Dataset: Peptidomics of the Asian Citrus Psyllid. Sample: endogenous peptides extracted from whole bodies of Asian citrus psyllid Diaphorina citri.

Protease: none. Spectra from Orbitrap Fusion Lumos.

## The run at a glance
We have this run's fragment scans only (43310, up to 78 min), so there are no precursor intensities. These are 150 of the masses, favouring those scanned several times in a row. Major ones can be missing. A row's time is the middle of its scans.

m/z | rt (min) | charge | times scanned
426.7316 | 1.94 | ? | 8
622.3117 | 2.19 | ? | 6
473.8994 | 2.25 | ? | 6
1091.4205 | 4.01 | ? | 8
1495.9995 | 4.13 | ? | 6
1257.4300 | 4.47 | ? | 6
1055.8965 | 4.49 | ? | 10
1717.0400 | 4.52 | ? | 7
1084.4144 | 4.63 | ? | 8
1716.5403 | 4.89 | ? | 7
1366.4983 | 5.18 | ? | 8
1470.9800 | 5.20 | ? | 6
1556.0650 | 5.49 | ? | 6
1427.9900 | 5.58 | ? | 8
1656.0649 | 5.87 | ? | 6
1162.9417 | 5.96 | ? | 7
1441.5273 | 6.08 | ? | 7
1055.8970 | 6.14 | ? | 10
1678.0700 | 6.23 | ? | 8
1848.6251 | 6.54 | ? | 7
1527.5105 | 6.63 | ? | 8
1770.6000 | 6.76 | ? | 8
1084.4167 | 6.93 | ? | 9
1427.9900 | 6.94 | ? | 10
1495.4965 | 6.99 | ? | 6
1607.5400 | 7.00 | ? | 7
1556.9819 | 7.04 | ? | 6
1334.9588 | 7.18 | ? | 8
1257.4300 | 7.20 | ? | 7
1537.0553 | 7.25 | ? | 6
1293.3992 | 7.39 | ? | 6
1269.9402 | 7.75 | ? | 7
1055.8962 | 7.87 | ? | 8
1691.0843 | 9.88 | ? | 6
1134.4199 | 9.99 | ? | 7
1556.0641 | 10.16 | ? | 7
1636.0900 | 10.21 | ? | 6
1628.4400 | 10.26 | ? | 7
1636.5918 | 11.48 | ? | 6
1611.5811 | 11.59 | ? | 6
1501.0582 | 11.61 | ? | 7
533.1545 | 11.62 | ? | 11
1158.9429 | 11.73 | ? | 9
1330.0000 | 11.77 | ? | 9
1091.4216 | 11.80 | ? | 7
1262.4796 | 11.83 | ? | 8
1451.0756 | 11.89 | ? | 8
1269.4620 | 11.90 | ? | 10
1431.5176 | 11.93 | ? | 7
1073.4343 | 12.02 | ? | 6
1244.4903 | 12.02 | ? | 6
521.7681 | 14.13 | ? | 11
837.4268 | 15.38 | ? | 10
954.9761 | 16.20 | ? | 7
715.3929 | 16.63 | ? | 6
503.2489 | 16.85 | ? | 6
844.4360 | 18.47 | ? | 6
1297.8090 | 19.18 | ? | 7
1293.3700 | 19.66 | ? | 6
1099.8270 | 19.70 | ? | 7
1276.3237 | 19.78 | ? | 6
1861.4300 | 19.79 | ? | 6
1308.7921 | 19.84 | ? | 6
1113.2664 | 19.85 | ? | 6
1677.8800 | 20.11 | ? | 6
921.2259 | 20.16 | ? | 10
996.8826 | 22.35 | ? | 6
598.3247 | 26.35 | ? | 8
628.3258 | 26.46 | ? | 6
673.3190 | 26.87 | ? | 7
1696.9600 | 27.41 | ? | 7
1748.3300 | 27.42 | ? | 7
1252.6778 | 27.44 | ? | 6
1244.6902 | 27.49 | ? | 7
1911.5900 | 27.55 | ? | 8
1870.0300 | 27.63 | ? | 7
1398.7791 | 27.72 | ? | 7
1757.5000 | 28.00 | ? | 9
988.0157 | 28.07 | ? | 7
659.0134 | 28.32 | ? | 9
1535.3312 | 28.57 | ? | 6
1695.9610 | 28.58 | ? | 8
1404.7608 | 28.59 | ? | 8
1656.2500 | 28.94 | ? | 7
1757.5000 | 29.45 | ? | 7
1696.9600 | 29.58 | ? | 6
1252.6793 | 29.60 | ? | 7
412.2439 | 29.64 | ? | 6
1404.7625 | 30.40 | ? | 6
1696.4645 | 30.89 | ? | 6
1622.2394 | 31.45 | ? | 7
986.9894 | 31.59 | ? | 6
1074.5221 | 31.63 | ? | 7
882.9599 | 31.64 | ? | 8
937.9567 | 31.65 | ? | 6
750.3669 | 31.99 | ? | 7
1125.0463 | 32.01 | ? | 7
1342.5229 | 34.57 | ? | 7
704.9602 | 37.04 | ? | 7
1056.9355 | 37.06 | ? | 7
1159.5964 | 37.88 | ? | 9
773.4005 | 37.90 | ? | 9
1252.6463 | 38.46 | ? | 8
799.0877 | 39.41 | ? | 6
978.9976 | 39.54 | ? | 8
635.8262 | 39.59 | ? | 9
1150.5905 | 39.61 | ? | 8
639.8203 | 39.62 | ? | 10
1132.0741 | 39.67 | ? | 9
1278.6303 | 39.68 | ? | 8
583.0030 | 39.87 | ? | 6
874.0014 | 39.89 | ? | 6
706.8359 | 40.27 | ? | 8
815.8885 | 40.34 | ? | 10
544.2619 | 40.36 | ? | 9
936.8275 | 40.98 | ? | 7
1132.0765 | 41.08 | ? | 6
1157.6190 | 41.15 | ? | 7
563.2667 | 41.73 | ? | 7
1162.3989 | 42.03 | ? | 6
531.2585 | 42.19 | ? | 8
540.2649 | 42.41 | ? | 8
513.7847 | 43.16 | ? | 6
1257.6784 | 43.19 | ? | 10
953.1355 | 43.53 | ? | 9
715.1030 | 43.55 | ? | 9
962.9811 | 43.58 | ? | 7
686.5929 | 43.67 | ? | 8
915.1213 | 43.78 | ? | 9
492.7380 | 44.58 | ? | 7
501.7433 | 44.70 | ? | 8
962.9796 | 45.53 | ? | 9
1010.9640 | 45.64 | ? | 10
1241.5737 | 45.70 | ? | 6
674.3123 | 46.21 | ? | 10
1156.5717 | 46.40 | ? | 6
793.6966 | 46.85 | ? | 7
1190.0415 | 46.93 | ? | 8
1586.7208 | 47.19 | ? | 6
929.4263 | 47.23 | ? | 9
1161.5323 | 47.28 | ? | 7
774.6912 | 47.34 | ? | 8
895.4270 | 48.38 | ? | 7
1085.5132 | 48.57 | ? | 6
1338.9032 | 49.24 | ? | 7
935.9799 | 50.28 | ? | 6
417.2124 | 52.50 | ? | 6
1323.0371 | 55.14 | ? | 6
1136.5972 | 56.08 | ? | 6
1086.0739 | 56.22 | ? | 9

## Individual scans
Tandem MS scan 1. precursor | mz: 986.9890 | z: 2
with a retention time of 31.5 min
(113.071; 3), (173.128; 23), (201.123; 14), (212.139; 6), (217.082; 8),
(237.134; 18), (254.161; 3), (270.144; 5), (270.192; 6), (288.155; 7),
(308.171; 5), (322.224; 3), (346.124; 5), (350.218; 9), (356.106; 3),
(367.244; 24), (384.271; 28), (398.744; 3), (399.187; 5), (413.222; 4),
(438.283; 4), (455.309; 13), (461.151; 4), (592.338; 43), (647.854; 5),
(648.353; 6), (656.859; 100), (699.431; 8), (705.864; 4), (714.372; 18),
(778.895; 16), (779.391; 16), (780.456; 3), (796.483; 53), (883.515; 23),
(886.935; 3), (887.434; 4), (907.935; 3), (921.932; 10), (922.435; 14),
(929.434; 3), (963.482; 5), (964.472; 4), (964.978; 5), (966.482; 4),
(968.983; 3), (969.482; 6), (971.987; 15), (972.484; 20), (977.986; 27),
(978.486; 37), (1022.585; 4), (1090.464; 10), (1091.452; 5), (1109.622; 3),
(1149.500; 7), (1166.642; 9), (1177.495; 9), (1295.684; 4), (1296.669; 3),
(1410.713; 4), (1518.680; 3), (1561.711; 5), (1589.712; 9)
Potential peptides:
1) SLSEEDEGSRSPPFAPRL-[Amidated]	99%
From: PBAN-type neuropeptides-like (LOC103516120, A0A1S4EJX7)
Ions assigned:
(113.071; 3) [n/a], (173.128; 23) [a2], (201.123; 14) [b2], (212.139; 6) [n/a], (217.082; 8) [int. SE],
(237.134; 18) [n/a], (254.161; 3) [int. PR], (270.144; 5) [b3-H2O], (270.192; 6) [y2-NH3], (288.155; 7) [b3],
(308.171; 5) [n/a], (322.224; 3) [n/a], (346.124; 5) [int. SEE], (350.218; 9) [n/a], (356.106; 3) [n/a],
(367.244; 24) [y3-NH3], (384.271; 28) [y3], (398.744; 3) [n/a], (399.187; 5) [b4-H2O], (413.222; 4) [int. PPFA],
(438.283; 4) [y4-NH3], (455.309; 13) [y4], (461.151; 4) [int. SEED], (592.338; 43) [y11 2+], (647.854; 5) [y12-H2O 2+],
(648.353; 6) [y12-NH3 2+], (656.859; 100) [y12 2+], (699.431; 8) [y6], (705.864; 4) [y13-NH3 2+], (714.372; 18) [y13 2+],
(778.895; 16) [y14 2+], (779.391; 16) [y14 2+ iso1], (780.456; 3) [n/a], (796.483; 53) [y7], (883.515; 23) [y8],
(886.935; 3) [y16 2+], (887.434; 4) [y16 2+ iso1], (907.935; 3) [n/a], (921.932; 10) [b17 2+], (922.435; 14) [b17 2+ iso1],
(929.434; 3) [n/a], (963.482; 5) [n/a], (964.472; 4) [n/a], (964.978; 5) [n/a], (966.482; 4) [n/a],
(968.983; 3) [n/a], (969.482; 6) [n/a], (971.987; 15) [n/a], (972.484; 20) [n/a], (977.986; 27) [precursor-H2O 2+],
(978.486; 37) [precursor-H2O 2+ iso1], (1022.585; 4) [y9-NH3], (1090.464; 10) [b10], (1091.452; 5) [n/a], (1109.622; 3) [y10-NH3],
(1149.500; 7) [a11], (1166.642; 9) [y11-NH3], (1177.495; 9) [b11], (1295.684; 4) [y12-NH3], (1296.669; 3) [n/a],
(1410.713; 4) [y13-NH3], (1518.680; 3) [b14], (1561.711; 5) [a15], (1589.712; 9) [b15]

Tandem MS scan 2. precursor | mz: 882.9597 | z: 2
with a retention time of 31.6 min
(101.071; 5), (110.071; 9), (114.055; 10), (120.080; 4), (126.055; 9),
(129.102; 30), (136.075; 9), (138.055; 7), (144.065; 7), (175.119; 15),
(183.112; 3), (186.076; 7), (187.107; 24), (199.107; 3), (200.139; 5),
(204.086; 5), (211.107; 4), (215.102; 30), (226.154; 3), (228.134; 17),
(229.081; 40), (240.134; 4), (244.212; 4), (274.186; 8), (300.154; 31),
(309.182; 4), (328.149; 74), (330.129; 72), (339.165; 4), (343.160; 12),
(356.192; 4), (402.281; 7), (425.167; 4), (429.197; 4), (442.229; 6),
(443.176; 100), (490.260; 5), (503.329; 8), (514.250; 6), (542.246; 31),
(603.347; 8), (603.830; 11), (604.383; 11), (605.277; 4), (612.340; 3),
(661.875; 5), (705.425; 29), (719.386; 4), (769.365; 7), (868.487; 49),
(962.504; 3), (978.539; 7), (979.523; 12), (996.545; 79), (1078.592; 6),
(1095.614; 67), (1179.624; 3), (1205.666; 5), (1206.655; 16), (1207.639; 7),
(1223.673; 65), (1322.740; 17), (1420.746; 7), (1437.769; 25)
Potential peptides:
1) [Acetyl]-ADVDVQVQYTTTKVR	99%
From: Four and a half LIM domains protein 2 isoform X1 (LOC103523348, A0A1S3DUC8)
Ions assigned:
(101.071; 5) [immonium Q], (110.071; 9) [n/a], (114.055; 10) [b1], (120.080; 4) [n/a], (126.055; 9) [n/a],
(129.102; 30) [n/a], (136.075; 9) [immonium Y], (138.055; 7) [n/a], (144.065; 7) [n/a], (175.119; 15) [y1],
(183.112; 3) [n/a], (186.076; 7) [n/a], (187.107; 24) [int. DV-CO], (199.107; 3) [n/a], (200.139; 5) [int. VQ-CO],
(204.086; 5) [n/a], (211.107; 4) [n/a], (215.102; 30) [int. DV], (226.154; 3) [n/a], (228.134; 17) [int. VQ],
(229.081; 40) [b2], (240.134; 4) [n/a], (244.212; 4) [n/a], (274.186; 8) [y2], (300.154; 31) [a3],
(309.182; 4) [n/a], (328.149; 74) [b3], (330.129; 72) [int. DVD], (339.165; 4) [n/a], (343.160; 12) [int. DVQ],
(356.192; 4) [int. QVQ], (402.281; 7) [y3], (425.167; 4) [b4-H2O], (429.197; 4) [int. DVDV], (442.229; 6) [int. VDVQ],
(443.176; 100) [b4], (490.260; 5) [y8-NH3 2+], (503.329; 8) [y4], (514.250; 6) [a5], (542.246; 31) [b5],
(603.347; 8) [n/a], (603.830; 11) [y10-NH3 2+], (604.383; 11) [n/a], (605.277; 4) [n/a], (612.340; 3) [y10 2+],
(661.875; 5) [y11 2+], (705.425; 29) [y6], (719.386; 4) [y12 2+], (769.365; 7) [b7], (868.487; 49) [y7],
(962.504; 3) [n/a], (978.539; 7) [y8-H2O], (979.523; 12) [y8-NH3], (996.545; 79) [y8], (1078.592; 6) [y9-NH3],
(1095.614; 67) [y9], (1179.624; 3) [n/a], (1205.666; 5) [y10-H2O], (1206.655; 16) [y10-NH3], (1207.639; 7) [n/a],
(1223.673; 65) [y10], (1322.740; 17) [y11], (1420.746; 7) [y12-NH3], (1437.769; 25) [y12]

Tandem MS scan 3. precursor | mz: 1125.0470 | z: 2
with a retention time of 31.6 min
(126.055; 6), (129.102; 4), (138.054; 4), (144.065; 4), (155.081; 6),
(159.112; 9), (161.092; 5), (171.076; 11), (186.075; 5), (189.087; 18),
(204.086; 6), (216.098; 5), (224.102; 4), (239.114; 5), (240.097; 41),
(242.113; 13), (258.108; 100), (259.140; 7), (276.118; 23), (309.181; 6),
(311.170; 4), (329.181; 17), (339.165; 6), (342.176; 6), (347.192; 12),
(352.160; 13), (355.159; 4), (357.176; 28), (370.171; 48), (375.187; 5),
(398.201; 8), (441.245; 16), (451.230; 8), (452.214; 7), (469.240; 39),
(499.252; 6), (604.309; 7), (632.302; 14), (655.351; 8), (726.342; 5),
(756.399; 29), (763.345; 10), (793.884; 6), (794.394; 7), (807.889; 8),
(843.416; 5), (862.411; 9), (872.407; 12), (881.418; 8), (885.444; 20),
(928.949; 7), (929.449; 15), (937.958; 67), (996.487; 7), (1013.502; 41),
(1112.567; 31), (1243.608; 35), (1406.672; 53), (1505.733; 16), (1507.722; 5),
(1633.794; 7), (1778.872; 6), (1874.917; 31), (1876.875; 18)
Potential peptides:
1) TSSVPGSQVYMVQETRTHEI	99%
From: Paramyosin, long form (LOC103508718, A0A3Q0IRX6)
Ions assigned:
(126.055; 6) [n/a], (129.102; 4) [n/a], (138.054; 4) [n/a], (144.065; 4) [n/a], (155.081; 6) [int. PG],
(159.112; 9) [n/a], (161.092; 5) [a2], (171.076; 11) [b2-H2O], (186.075; 5) [n/a], (189.087; 18) [b2],
(204.086; 6) [n/a], (216.098; 5) [int. SQ], (224.102; 4) [int. PGS-H2O], (239.114; 5) [int. TH], (240.097; 41) [n/a],
(242.113; 13) [int. PGS], (258.108; 100) [b3-H2O], (259.140; 7) [n/a], (276.118; 23) [b3], (309.181; 6) [n/a],
(311.170; 4) [n/a], (329.181; 17) [n/a], (339.165; 6) [n/a], (342.176; 6) [n/a], (347.192; 12) [a4],
(352.160; 13) [n/a], (355.159; 4) [n/a], (357.176; 28) [b4-H2O], (370.171; 48) [int. PGSQ], (375.187; 5) [b4],
(398.201; 8) [y3], (441.245; 16) [n/a], (451.230; 8) [n/a], (452.214; 7) [n/a], (469.240; 39) [int. PGSQV],
(499.252; 6) [y4], (604.309; 7) [n/a], (632.302; 14) [int. PGSQVY], (655.351; 8) [y5], (726.342; 5) [b8-H2O],
(756.399; 29) [y6], (763.345; 10) [n/a], (793.884; 6) [n/a], (794.394; 7) [n/a], (807.889; 8) [n/a],
(843.416; 5) [b9], (862.411; 9) [n/a], (872.407; 12) [n/a], (881.418; 8) [n/a], (885.444; 20) [y7],
(928.949; 7) [y16-H2O 2+], (929.449; 15) [y16-NH3 2+], (937.958; 67) [y16 2+], (996.487; 7) [y8-NH3], (1013.502; 41) [y8],
(1112.567; 31) [y9], (1243.608; 35) [y10], (1406.672; 53) [y11], (1505.733; 16) [y12], (1507.722; 5) [n/a],
(1633.794; 7) [y13], (1778.872; 6) [n/a], (1874.917; 31) [y16], (1876.875; 18) [n/a]

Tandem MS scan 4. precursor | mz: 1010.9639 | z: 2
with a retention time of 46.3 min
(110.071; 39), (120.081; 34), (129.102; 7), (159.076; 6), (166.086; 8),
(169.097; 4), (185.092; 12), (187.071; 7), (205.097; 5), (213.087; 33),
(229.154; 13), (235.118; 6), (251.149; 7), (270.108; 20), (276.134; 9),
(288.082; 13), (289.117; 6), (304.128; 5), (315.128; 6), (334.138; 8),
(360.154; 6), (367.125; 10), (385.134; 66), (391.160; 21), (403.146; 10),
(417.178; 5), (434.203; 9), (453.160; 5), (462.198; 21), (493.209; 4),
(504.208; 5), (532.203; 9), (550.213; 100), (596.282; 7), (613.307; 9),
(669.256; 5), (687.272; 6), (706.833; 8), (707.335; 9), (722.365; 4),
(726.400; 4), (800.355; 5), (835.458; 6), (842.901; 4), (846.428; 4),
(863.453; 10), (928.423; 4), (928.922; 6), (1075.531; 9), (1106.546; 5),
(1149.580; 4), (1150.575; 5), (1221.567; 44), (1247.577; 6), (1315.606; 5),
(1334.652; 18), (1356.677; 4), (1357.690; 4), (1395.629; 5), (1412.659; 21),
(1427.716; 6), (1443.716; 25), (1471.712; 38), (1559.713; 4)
Potential peptides:
1) DAFGAFPPRFDLHPDGDF	99%
From: Myosin heavy chain, muscle-like (LOC103512418, A0A3Q0IZQ4)
Ions assigned:
(110.071; 39) [immonium H], (120.081; 34) [immonium F], (129.102; 7) [n/a], (159.076; 6) [a2], (166.086; 8) [y1],
(169.097; 4) [n/a], (185.092; 12) [int. PD-CO], (187.071; 7) [b2], (205.097; 5) [int. FG], (213.087; 33) [int. PD],
(229.154; 13) [n/a], (235.118; 6) [int. HP], (251.149; 7) [int. LH], (270.108; 20) [int. PDG], (276.134; 9) [int. AFG],
(288.082; 13) [int. DGD], (289.117; 6) [n/a], (304.128; 5) [n/a], (315.128; 6) [n/a], (334.138; 8) [b3],
(360.154; 6) [n/a], (367.125; 10) [n/a], (385.134; 66) [int. PDGD], (391.160; 21) [b4], (403.146; 10) [n/a],
(417.178; 5) [n/a], (434.203; 9) [a5], (453.160; 5) [y4], (462.198; 21) [b5], (493.209; 4) [n/a],
(504.208; 5) [n/a], (532.203; 9) [y5-H2O], (550.213; 100) [y5], (596.282; 7) [n/a], (613.307; 9) [int. PPRFD],
(669.256; 5) [y6-H2O], (687.272; 6) [y6], (706.833; 8) [y12 2+], (707.335; 9) [y12 2+ iso1], (722.365; 4) [n/a],
(726.400; 4) [n/a], (800.355; 5) [y7], (835.458; 6) [n/a], (842.901; 4) [n/a], (846.428; 4) [n/a],
(863.453; 10) [n/a], (928.423; 4) [b17 2+], (928.922; 6) [b17 2+ iso1], (1075.531; 9) [n/a], (1106.546; 5) [b10],
(1149.580; 4) [n/a], (1150.575; 5) [n/a], (1221.567; 44) [b11], (1247.577; 6) [n/a], (1315.606; 5) [y11],
(1334.652; 18) [b12], (1356.677; 4) [n/a], (1357.690; 4) [n/a], (1395.629; 5) [y12-NH3], (1412.659; 21) [y12],
(1427.716; 6) [n/a], (1443.716; 25) [a13], (1471.712; 38) [b13], (1559.713; 4) [y13]

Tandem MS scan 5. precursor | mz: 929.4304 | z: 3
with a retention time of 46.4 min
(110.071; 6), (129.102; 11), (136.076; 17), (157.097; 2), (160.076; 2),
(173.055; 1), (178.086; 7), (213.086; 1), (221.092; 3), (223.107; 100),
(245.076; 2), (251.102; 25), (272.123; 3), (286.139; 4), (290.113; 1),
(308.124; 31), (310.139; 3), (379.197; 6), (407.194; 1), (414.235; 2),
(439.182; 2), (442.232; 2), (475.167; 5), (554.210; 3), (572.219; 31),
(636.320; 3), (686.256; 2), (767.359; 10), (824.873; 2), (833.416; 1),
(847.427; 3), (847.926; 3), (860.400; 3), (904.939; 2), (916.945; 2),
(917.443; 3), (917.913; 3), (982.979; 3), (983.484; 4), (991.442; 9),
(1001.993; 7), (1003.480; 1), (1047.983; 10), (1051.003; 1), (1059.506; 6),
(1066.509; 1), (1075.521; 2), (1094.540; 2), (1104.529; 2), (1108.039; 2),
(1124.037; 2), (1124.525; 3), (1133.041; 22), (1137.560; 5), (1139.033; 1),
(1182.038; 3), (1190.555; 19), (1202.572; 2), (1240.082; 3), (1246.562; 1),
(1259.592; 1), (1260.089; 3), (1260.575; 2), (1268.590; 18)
Potential peptides:
1) SYGVDGLIFGEDMRRYLQNPPDED	99%
From: Uncharacterized protein LOC103508462 isoform X1 (LOC103508462, A0A3Q0IWU5)
Ions assigned:
(110.071; 6) [n/a], (129.102; 11) [int. GV-CO], (136.076; 17) [immonium Y], (157.097; 2) [int. GV], (160.076; 2) [n/a],
(173.055; 1) [int. DG], (178.086; 7) [n/a], (213.086; 1) [int. PD], (221.092; 3) [int. YG], (223.107; 100) [a2],
(245.076; 2) [y2-H2O], (251.102; 25) [b2], (272.123; 3) [int. GVD], (286.139; 4) [int. DGL], (290.113; 1) [b3-H2O],
(308.124; 31) [b3], (310.139; 3) [int. PPD], (379.197; 6) [a4], (407.194; 1) [b4], (414.235; 2) [n/a],
(439.182; 2) [int. PPDE], (442.232; 2) [n/a], (475.167; 5) [y4], (554.210; 3) [y5-H2O], (572.219; 31) [y5],
(636.320; 3) [n/a], (686.256; 2) [y6], (767.359; 10) [y12 2+], (824.873; 2) [y13 2+], (833.416; 1) [n/a],
(847.427; 3) [n/a], (847.926; 3) [n/a], (860.400; 3) [n/a], (904.939; 2) [n/a], (916.945; 2) [n/a],
(917.443; 3) [n/a], (917.913; 3) [y15 2+], (982.979; 3) [n/a], (983.484; 4) [n/a], (991.442; 9) [y16 2+],
(1001.993; 7) [n/a], (1003.480; 1) [n/a], (1047.983; 10) [y17 2+], (1051.003; 1) [b18 2+], (1059.506; 6) [n/a],
(1066.509; 1) [n/a], (1075.521; 2) [n/a], (1094.540; 2) [n/a], (1104.529; 2) [y18 2+], (1108.039; 2) [b19 2+],
(1124.037; 2) [y19-H2O 2+], (1124.525; 3) [y19-NH3 2+], (1133.041; 22) [y19 2+], (1137.560; 5) [n/a], (1139.033; 1) [n/a],
(1182.038; 3) [y20-NH3 2+], (1190.555; 19) [y20 2+], (1202.572; 2) [n/a], (1240.082; 3) [y21 2+], (1246.562; 1) [y10],
(1259.592; 1) [y22-H2O 2+], (1260.089; 3) [y22-NH3 2+], (1260.575; 2) [n/a], (1268.590; 18) [y22 2+]

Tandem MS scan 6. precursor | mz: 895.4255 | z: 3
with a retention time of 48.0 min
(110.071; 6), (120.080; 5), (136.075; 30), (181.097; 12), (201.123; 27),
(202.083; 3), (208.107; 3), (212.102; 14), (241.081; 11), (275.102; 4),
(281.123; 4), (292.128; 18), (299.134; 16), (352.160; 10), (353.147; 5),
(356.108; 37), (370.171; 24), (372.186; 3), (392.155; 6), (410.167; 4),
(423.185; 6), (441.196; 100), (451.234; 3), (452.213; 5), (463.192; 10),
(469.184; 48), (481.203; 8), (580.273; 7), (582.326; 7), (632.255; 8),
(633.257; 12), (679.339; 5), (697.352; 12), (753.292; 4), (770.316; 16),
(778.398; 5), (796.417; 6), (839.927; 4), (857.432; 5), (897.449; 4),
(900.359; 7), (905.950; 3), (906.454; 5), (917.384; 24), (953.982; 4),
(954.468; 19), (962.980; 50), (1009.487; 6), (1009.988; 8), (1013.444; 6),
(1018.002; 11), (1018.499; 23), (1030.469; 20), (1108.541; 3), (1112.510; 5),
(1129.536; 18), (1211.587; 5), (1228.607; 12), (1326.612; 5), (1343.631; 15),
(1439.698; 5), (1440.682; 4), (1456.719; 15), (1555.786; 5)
Potential peptides:
1) [Gln->pyro-Glu]-QEDIYQPNSAVLDVVIFHRDDNN	99%
From: Allergen Cr-PI (LOC103514781, A0A1S4EI64)
Ions assigned:
(110.071; 6) [immonium H], (120.080; 5) [immonium F], (136.075; 30) [immonium Y], (181.097; 12) [n/a], (201.123; 27) [n/a],
(202.083; 3) [int. NS], (208.107; 3) [n/a], (212.102; 14) [int. PN], (241.081; 11) [b2], (275.102; 4) [n/a],
(281.123; 4) [int. PNS-H2O], (292.128; 18) [int. YQ], (299.134; 16) [int. PNS], (352.160; 10) [n/a], (353.147; 5) [n/a],
(356.108; 37) [b3], (370.171; 24) [int. PNSA], (372.186; 3) [int. NSAV], (392.155; 6) [n/a], (410.167; 4) [n/a],
(423.185; 6) [n/a], (441.196; 100) [n/a], (451.234; 3) [n/a], (452.213; 5) [n/a], (463.192; 10) [n/a],
(469.184; 48) [n/a], (481.203; 8) [n/a], (580.273; 7) [n/a], (582.326; 7) [int. PNSAVL], (632.255; 8) [b5],
(633.257; 12) [y5], (679.339; 5) [n/a], (697.352; 12) [n/a], (753.292; 4) [y6-NH3], (770.316; 16) [y6],
(778.398; 5) [y13 2+], (796.417; 6) [n/a], (839.927; 4) [n/a], (857.432; 5) [y15 2+], (897.449; 4) [n/a],
(900.359; 7) [y7-NH3], (905.950; 3) [n/a], (906.454; 5) [n/a], (917.384; 24) [y7], (953.982; 4) [n/a],
(954.468; 19) [y17-NH3 2+], (962.980; 50) [y17 2+], (1009.487; 6) [n/a], (1009.988; 8) [n/a], (1013.444; 6) [y8-NH3],
(1018.002; 11) [b18-NH3 2+], (1018.499; 23) [y18-NH3 2+], (1030.469; 20) [y8], (1108.541; 3) [y19 2+], (1112.510; 5) [y9-NH3],
(1129.536; 18) [y9], (1211.587; 5) [y10-NH3], (1228.607; 12) [y10], (1326.612; 5) [y11-NH3], (1343.631; 15) [y11],
(1439.698; 5) [y12-NH3], (1440.682; 4) [n/a], (1456.719; 15) [y12], (1555.786; 5) [y13]

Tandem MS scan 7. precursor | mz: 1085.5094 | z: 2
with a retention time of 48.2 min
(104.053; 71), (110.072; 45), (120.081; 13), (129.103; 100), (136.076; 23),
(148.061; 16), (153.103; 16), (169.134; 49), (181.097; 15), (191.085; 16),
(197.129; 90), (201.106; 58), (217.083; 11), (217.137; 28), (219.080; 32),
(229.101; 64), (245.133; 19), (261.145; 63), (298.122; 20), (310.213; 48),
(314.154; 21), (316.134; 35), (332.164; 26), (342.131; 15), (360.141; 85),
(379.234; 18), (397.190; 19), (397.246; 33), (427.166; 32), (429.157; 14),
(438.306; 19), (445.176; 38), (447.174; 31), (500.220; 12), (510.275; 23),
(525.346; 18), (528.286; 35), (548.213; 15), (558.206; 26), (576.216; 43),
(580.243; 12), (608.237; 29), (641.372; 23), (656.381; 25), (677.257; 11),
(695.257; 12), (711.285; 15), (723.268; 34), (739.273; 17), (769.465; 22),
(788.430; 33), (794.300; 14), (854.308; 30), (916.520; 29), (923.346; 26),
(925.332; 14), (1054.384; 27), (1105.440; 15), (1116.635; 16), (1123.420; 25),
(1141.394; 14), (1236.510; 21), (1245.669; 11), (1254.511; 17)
Potential peptides:
1) MPMSEYDAESLKPVISMIE	99%
From: Uncharacterized protein LOC108253671 (LOC108253671, A0A1S4EN01)
Ions assigned:
(104.053; 71) [immonium M], (110.072; 45) [n/a], (120.081; 13) [n/a], (129.103; 100) [n/a], (136.076; 23) [immonium Y],
(148.061; 16) [y1], (153.103; 16) [n/a], (169.134; 49) [int. PV-CO], (181.097; 15) [n/a], (191.085; 16) [int. MS-CO],
(197.129; 90) [int. PV], (201.106; 58) [a2], (217.083; 11) [int. SE], (217.137; 28) [int. MI-CO], (219.080; 32) [int. MS],
(229.101; 64) [b2], (245.133; 19) [int. MI], (261.145; 63) [y2], (298.122; 20) [int. PMS-H2O], (310.213; 48) [int. PVI],
(314.154; 21) [int. ISM-H2O], (316.134; 35) [int. PMS], (332.164; 26) [int. ISM], (342.131; 15) [b3-H2O], (360.141; 85) [b3],
(379.234; 18) [n/a], (397.190; 19) [n/a], (397.246; 33) [int. PVIS], (427.166; 32) [n/a], (429.157; 14) [b4-H2O],
(438.306; 19) [int. LKPV], (445.176; 38) [int. PMSE], (447.174; 31) [b4], (500.220; 12) [n/a], (510.275; 23) [n/a],
(525.346; 18) [n/a], (528.286; 35) [int. PVISM], (548.213; 15) [n/a], (558.206; 26) [b5-H2O], (576.216; 43) [b5],
(580.243; 12) [n/a], (608.237; 29) [int. PMSEY], (641.372; 23) [int. PVISMI], (656.381; 25) [n/a], (677.257; 11) [n/a],
(695.257; 12) [n/a], (711.285; 15) [a6], (723.268; 34) [int. PMSEYD], (739.273; 17) [b6], (769.465; 22) [n/a],
(788.430; 33) [y7], (794.300; 14) [n/a], (854.308; 30) [b7], (916.520; 29) [y8], (923.346; 26) [n/a],
(925.332; 14) [n/a], (1054.384; 27) [b9], (1105.440; 15) [n/a], (1116.635; 16) [y10], (1123.420; 25) [b10-H2O],
(1141.394; 14) [n/a], (1236.510; 21) [n/a], (1245.669; 11) [y11], (1254.511; 17) [b11]

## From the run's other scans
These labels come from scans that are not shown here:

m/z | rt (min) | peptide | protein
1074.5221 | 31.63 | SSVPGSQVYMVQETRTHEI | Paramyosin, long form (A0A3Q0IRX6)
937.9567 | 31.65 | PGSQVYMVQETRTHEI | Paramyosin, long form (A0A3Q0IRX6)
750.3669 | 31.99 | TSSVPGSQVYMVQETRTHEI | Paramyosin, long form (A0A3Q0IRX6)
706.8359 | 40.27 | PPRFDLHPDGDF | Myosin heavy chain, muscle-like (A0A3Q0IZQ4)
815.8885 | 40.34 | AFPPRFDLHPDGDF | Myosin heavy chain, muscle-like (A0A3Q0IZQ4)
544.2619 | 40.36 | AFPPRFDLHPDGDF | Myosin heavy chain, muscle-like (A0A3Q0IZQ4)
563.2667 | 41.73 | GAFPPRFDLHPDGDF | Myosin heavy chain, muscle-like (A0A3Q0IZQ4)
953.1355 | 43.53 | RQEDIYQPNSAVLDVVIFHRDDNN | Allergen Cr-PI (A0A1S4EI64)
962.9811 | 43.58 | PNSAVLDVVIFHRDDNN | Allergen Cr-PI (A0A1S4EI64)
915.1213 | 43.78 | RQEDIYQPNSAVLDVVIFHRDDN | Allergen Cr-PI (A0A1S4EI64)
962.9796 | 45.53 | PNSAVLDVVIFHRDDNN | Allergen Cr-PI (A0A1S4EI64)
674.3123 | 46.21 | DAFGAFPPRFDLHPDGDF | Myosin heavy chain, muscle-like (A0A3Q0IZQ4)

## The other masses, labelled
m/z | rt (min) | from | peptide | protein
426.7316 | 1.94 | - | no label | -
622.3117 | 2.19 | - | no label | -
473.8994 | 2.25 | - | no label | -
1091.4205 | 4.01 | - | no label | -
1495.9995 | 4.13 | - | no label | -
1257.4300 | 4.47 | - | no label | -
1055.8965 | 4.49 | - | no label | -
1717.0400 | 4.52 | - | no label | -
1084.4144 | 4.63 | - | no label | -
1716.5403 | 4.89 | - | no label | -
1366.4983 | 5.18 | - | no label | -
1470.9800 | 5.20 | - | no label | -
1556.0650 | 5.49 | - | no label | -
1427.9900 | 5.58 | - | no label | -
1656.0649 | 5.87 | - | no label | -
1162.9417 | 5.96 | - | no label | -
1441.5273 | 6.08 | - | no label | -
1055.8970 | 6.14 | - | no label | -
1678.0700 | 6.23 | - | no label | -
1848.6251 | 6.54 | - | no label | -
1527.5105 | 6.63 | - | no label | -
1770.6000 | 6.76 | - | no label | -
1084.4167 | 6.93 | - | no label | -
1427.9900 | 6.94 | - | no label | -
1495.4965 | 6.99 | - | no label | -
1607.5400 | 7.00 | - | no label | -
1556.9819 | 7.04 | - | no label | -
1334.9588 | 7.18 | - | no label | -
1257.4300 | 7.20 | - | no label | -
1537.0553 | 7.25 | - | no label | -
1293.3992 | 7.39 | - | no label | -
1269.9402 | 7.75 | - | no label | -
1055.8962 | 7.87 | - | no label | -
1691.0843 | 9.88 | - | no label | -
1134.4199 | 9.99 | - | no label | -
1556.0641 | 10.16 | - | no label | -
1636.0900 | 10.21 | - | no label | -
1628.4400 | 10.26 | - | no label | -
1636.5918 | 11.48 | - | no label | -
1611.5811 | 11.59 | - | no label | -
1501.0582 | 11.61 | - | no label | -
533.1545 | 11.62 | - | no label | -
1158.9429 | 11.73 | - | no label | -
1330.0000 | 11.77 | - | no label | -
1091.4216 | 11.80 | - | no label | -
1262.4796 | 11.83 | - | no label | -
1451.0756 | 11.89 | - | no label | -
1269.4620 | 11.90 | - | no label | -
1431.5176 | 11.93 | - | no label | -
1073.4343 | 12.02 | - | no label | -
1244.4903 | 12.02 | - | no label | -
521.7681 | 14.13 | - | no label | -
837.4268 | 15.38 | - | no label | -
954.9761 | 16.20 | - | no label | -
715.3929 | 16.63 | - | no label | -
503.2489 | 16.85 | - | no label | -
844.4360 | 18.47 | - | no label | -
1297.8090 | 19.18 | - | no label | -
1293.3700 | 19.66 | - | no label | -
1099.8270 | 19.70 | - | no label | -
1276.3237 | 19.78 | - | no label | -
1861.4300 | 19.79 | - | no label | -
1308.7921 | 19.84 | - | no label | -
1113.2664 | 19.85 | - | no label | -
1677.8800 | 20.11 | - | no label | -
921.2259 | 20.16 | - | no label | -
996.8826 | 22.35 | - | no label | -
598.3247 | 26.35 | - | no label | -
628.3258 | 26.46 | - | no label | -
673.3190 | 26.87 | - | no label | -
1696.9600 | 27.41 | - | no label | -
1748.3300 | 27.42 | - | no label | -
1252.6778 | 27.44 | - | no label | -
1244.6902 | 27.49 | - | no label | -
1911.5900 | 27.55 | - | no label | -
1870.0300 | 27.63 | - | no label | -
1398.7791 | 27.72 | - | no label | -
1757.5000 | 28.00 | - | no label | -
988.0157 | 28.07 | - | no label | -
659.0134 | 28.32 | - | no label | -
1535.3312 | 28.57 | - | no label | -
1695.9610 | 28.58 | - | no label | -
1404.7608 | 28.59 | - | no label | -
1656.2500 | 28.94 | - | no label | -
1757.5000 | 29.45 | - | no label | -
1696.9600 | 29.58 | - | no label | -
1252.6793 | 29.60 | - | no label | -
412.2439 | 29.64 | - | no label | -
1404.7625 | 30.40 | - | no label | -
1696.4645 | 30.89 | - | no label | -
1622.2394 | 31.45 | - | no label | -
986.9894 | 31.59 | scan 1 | SLSEEDEGSRSPPFAPRL-[Amidated] | PBAN-type neuropeptides-like (A0A1S4EJX7)
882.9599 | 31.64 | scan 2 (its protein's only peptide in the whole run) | [Acetyl]-ADVDVQVQYTTTKVR | Four and a half LIM domains protein 2 isoform X1 (A0A1S3DUC8) (rests on one peptide)
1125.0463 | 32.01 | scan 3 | TSSVPGSQVYMVQETRTHEI | Paramyosin, long form (A0A3Q0IRX6)
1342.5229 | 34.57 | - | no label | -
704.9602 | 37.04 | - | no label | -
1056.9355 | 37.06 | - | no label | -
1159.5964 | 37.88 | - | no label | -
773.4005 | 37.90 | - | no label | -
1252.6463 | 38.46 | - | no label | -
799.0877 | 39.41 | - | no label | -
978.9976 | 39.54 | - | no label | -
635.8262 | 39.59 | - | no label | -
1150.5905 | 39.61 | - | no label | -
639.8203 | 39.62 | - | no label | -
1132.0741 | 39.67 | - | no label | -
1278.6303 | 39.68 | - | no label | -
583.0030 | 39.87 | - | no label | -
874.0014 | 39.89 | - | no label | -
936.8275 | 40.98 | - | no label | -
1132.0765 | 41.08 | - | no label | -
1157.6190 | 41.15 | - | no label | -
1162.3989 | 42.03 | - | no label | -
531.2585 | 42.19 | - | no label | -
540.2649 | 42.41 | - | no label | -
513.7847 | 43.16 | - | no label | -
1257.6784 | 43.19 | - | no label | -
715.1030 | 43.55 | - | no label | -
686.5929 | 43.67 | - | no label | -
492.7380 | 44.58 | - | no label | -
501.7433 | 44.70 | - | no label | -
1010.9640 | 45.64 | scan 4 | DAFGAFPPRFDLHPDGDF | Myosin heavy chain, muscle-like (A0A3Q0IZQ4)
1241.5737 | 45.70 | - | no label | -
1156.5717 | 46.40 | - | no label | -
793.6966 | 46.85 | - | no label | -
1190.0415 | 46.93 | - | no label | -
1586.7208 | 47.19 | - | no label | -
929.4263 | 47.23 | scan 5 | SYGVDGLIFGEDMRRYLQNPPDED | Uncharacterized protein LOC103508462 isoform X1 (A0A3Q0IWU5)
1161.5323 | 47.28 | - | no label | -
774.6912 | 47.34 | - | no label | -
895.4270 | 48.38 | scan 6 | [Gln->pyro-Glu]-QEDIYQPNSAVLDVVIFHRDDNN | Allergen Cr-PI (A0A1S4EI64)
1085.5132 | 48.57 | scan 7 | MPMSEYDAESLKPVISMIE | Uncharacterized protein LOC108253671 (A0A1S4EN01)
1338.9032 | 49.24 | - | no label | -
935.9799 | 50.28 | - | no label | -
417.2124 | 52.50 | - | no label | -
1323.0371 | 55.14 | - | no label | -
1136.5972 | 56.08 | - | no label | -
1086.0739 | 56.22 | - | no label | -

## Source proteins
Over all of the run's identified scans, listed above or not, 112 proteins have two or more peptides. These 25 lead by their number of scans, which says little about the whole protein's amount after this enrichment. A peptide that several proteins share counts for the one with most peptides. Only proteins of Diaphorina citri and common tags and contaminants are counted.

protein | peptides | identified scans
Allergen Cr-PI (LOC103514781, A0A1S4EI64) | 65 | 553
Uncharacterized protein LOC103524647 isoform X1 (LOC103524647, A0A1S3DUM4) | 40 | 92
Myosin heavy chain, muscle-like (LOC103512418, A0A3Q0IZQ4) | 5 | 76
Uncharacterized protein LOC103508462 isoform X1 (LOC103508462, A0A3Q0IWU5) | 23 | 54
Paramyosin, long form (LOC103508718, A0A3Q0IRX6) | 9 | 51
Uncharacterized protein LOC103510411 isoform X1 (LOC103510411, A0A1S4ED84) | 14 | 37
Lon protease homolog (LOC103517923, A0A1S4ELY5) | 14 | 34
Neuropeptide CAP2b (A0A2U9PFP8) | 13 | 29
Neuropeptide PDF (A0A2U9PFS5) | 16 | 28
Allatostatins (LOC103513243, A0A2U9PG55) | 8 | 27
Cathepsin L-like protein (A0A6G7S618) | 12 | 26
PBAN-type neuropeptides-like (LOC103516120, A0A1S4EJX7) | 8 | 24
Uncharacterized protein LOC108253232 (LOC108253232, A0A3Q0JB07) | 16 | 22
Death-associated protein 1 (LOC103518836, A0A1S3DJB6) | 14 | 22
PDZ and LIM domain protein 3 isoform X1 (LOC103517780, A0A1S3DG36) | 10 | 20
LOW QUALITY PROTEIN: homeobox protein 2-like (LOC108253070, A0A3Q0J9Q9) | 7 | 18
Uncharacterized protein LOC108253554 (LOC108253554, A0A1S4EM14) | 5 | 17
Uncharacterized protein LOC108253671 (LOC108253671, A0A1S4EN01) | 4 | 16
Uncharacterized protein LOC113468189 (LOC113468189, A0A3Q0IWZ0) | 5 | 13
Uncharacterized protein LOC103514327 (LOC103514327, A0A1S3DB91) | 7 | 12
Uncharacterized protein LOC103523241 (LOC103523241, A0A1S3DSU7) | 3 | 12
Chemosensory protein 7 (CSP7, A0A7T3UZC3) | 7 | 11
Keratin-associated protein 5-3-like (LOC103514453, A0A1S3DA26) | 5 | 10
AstB (A0A2U9PFQ0) | 7 | 9
LOW QUALITY PROTEIN: tachykinins (LOC113472958, A0A3Q0JJI7) | 6 | 9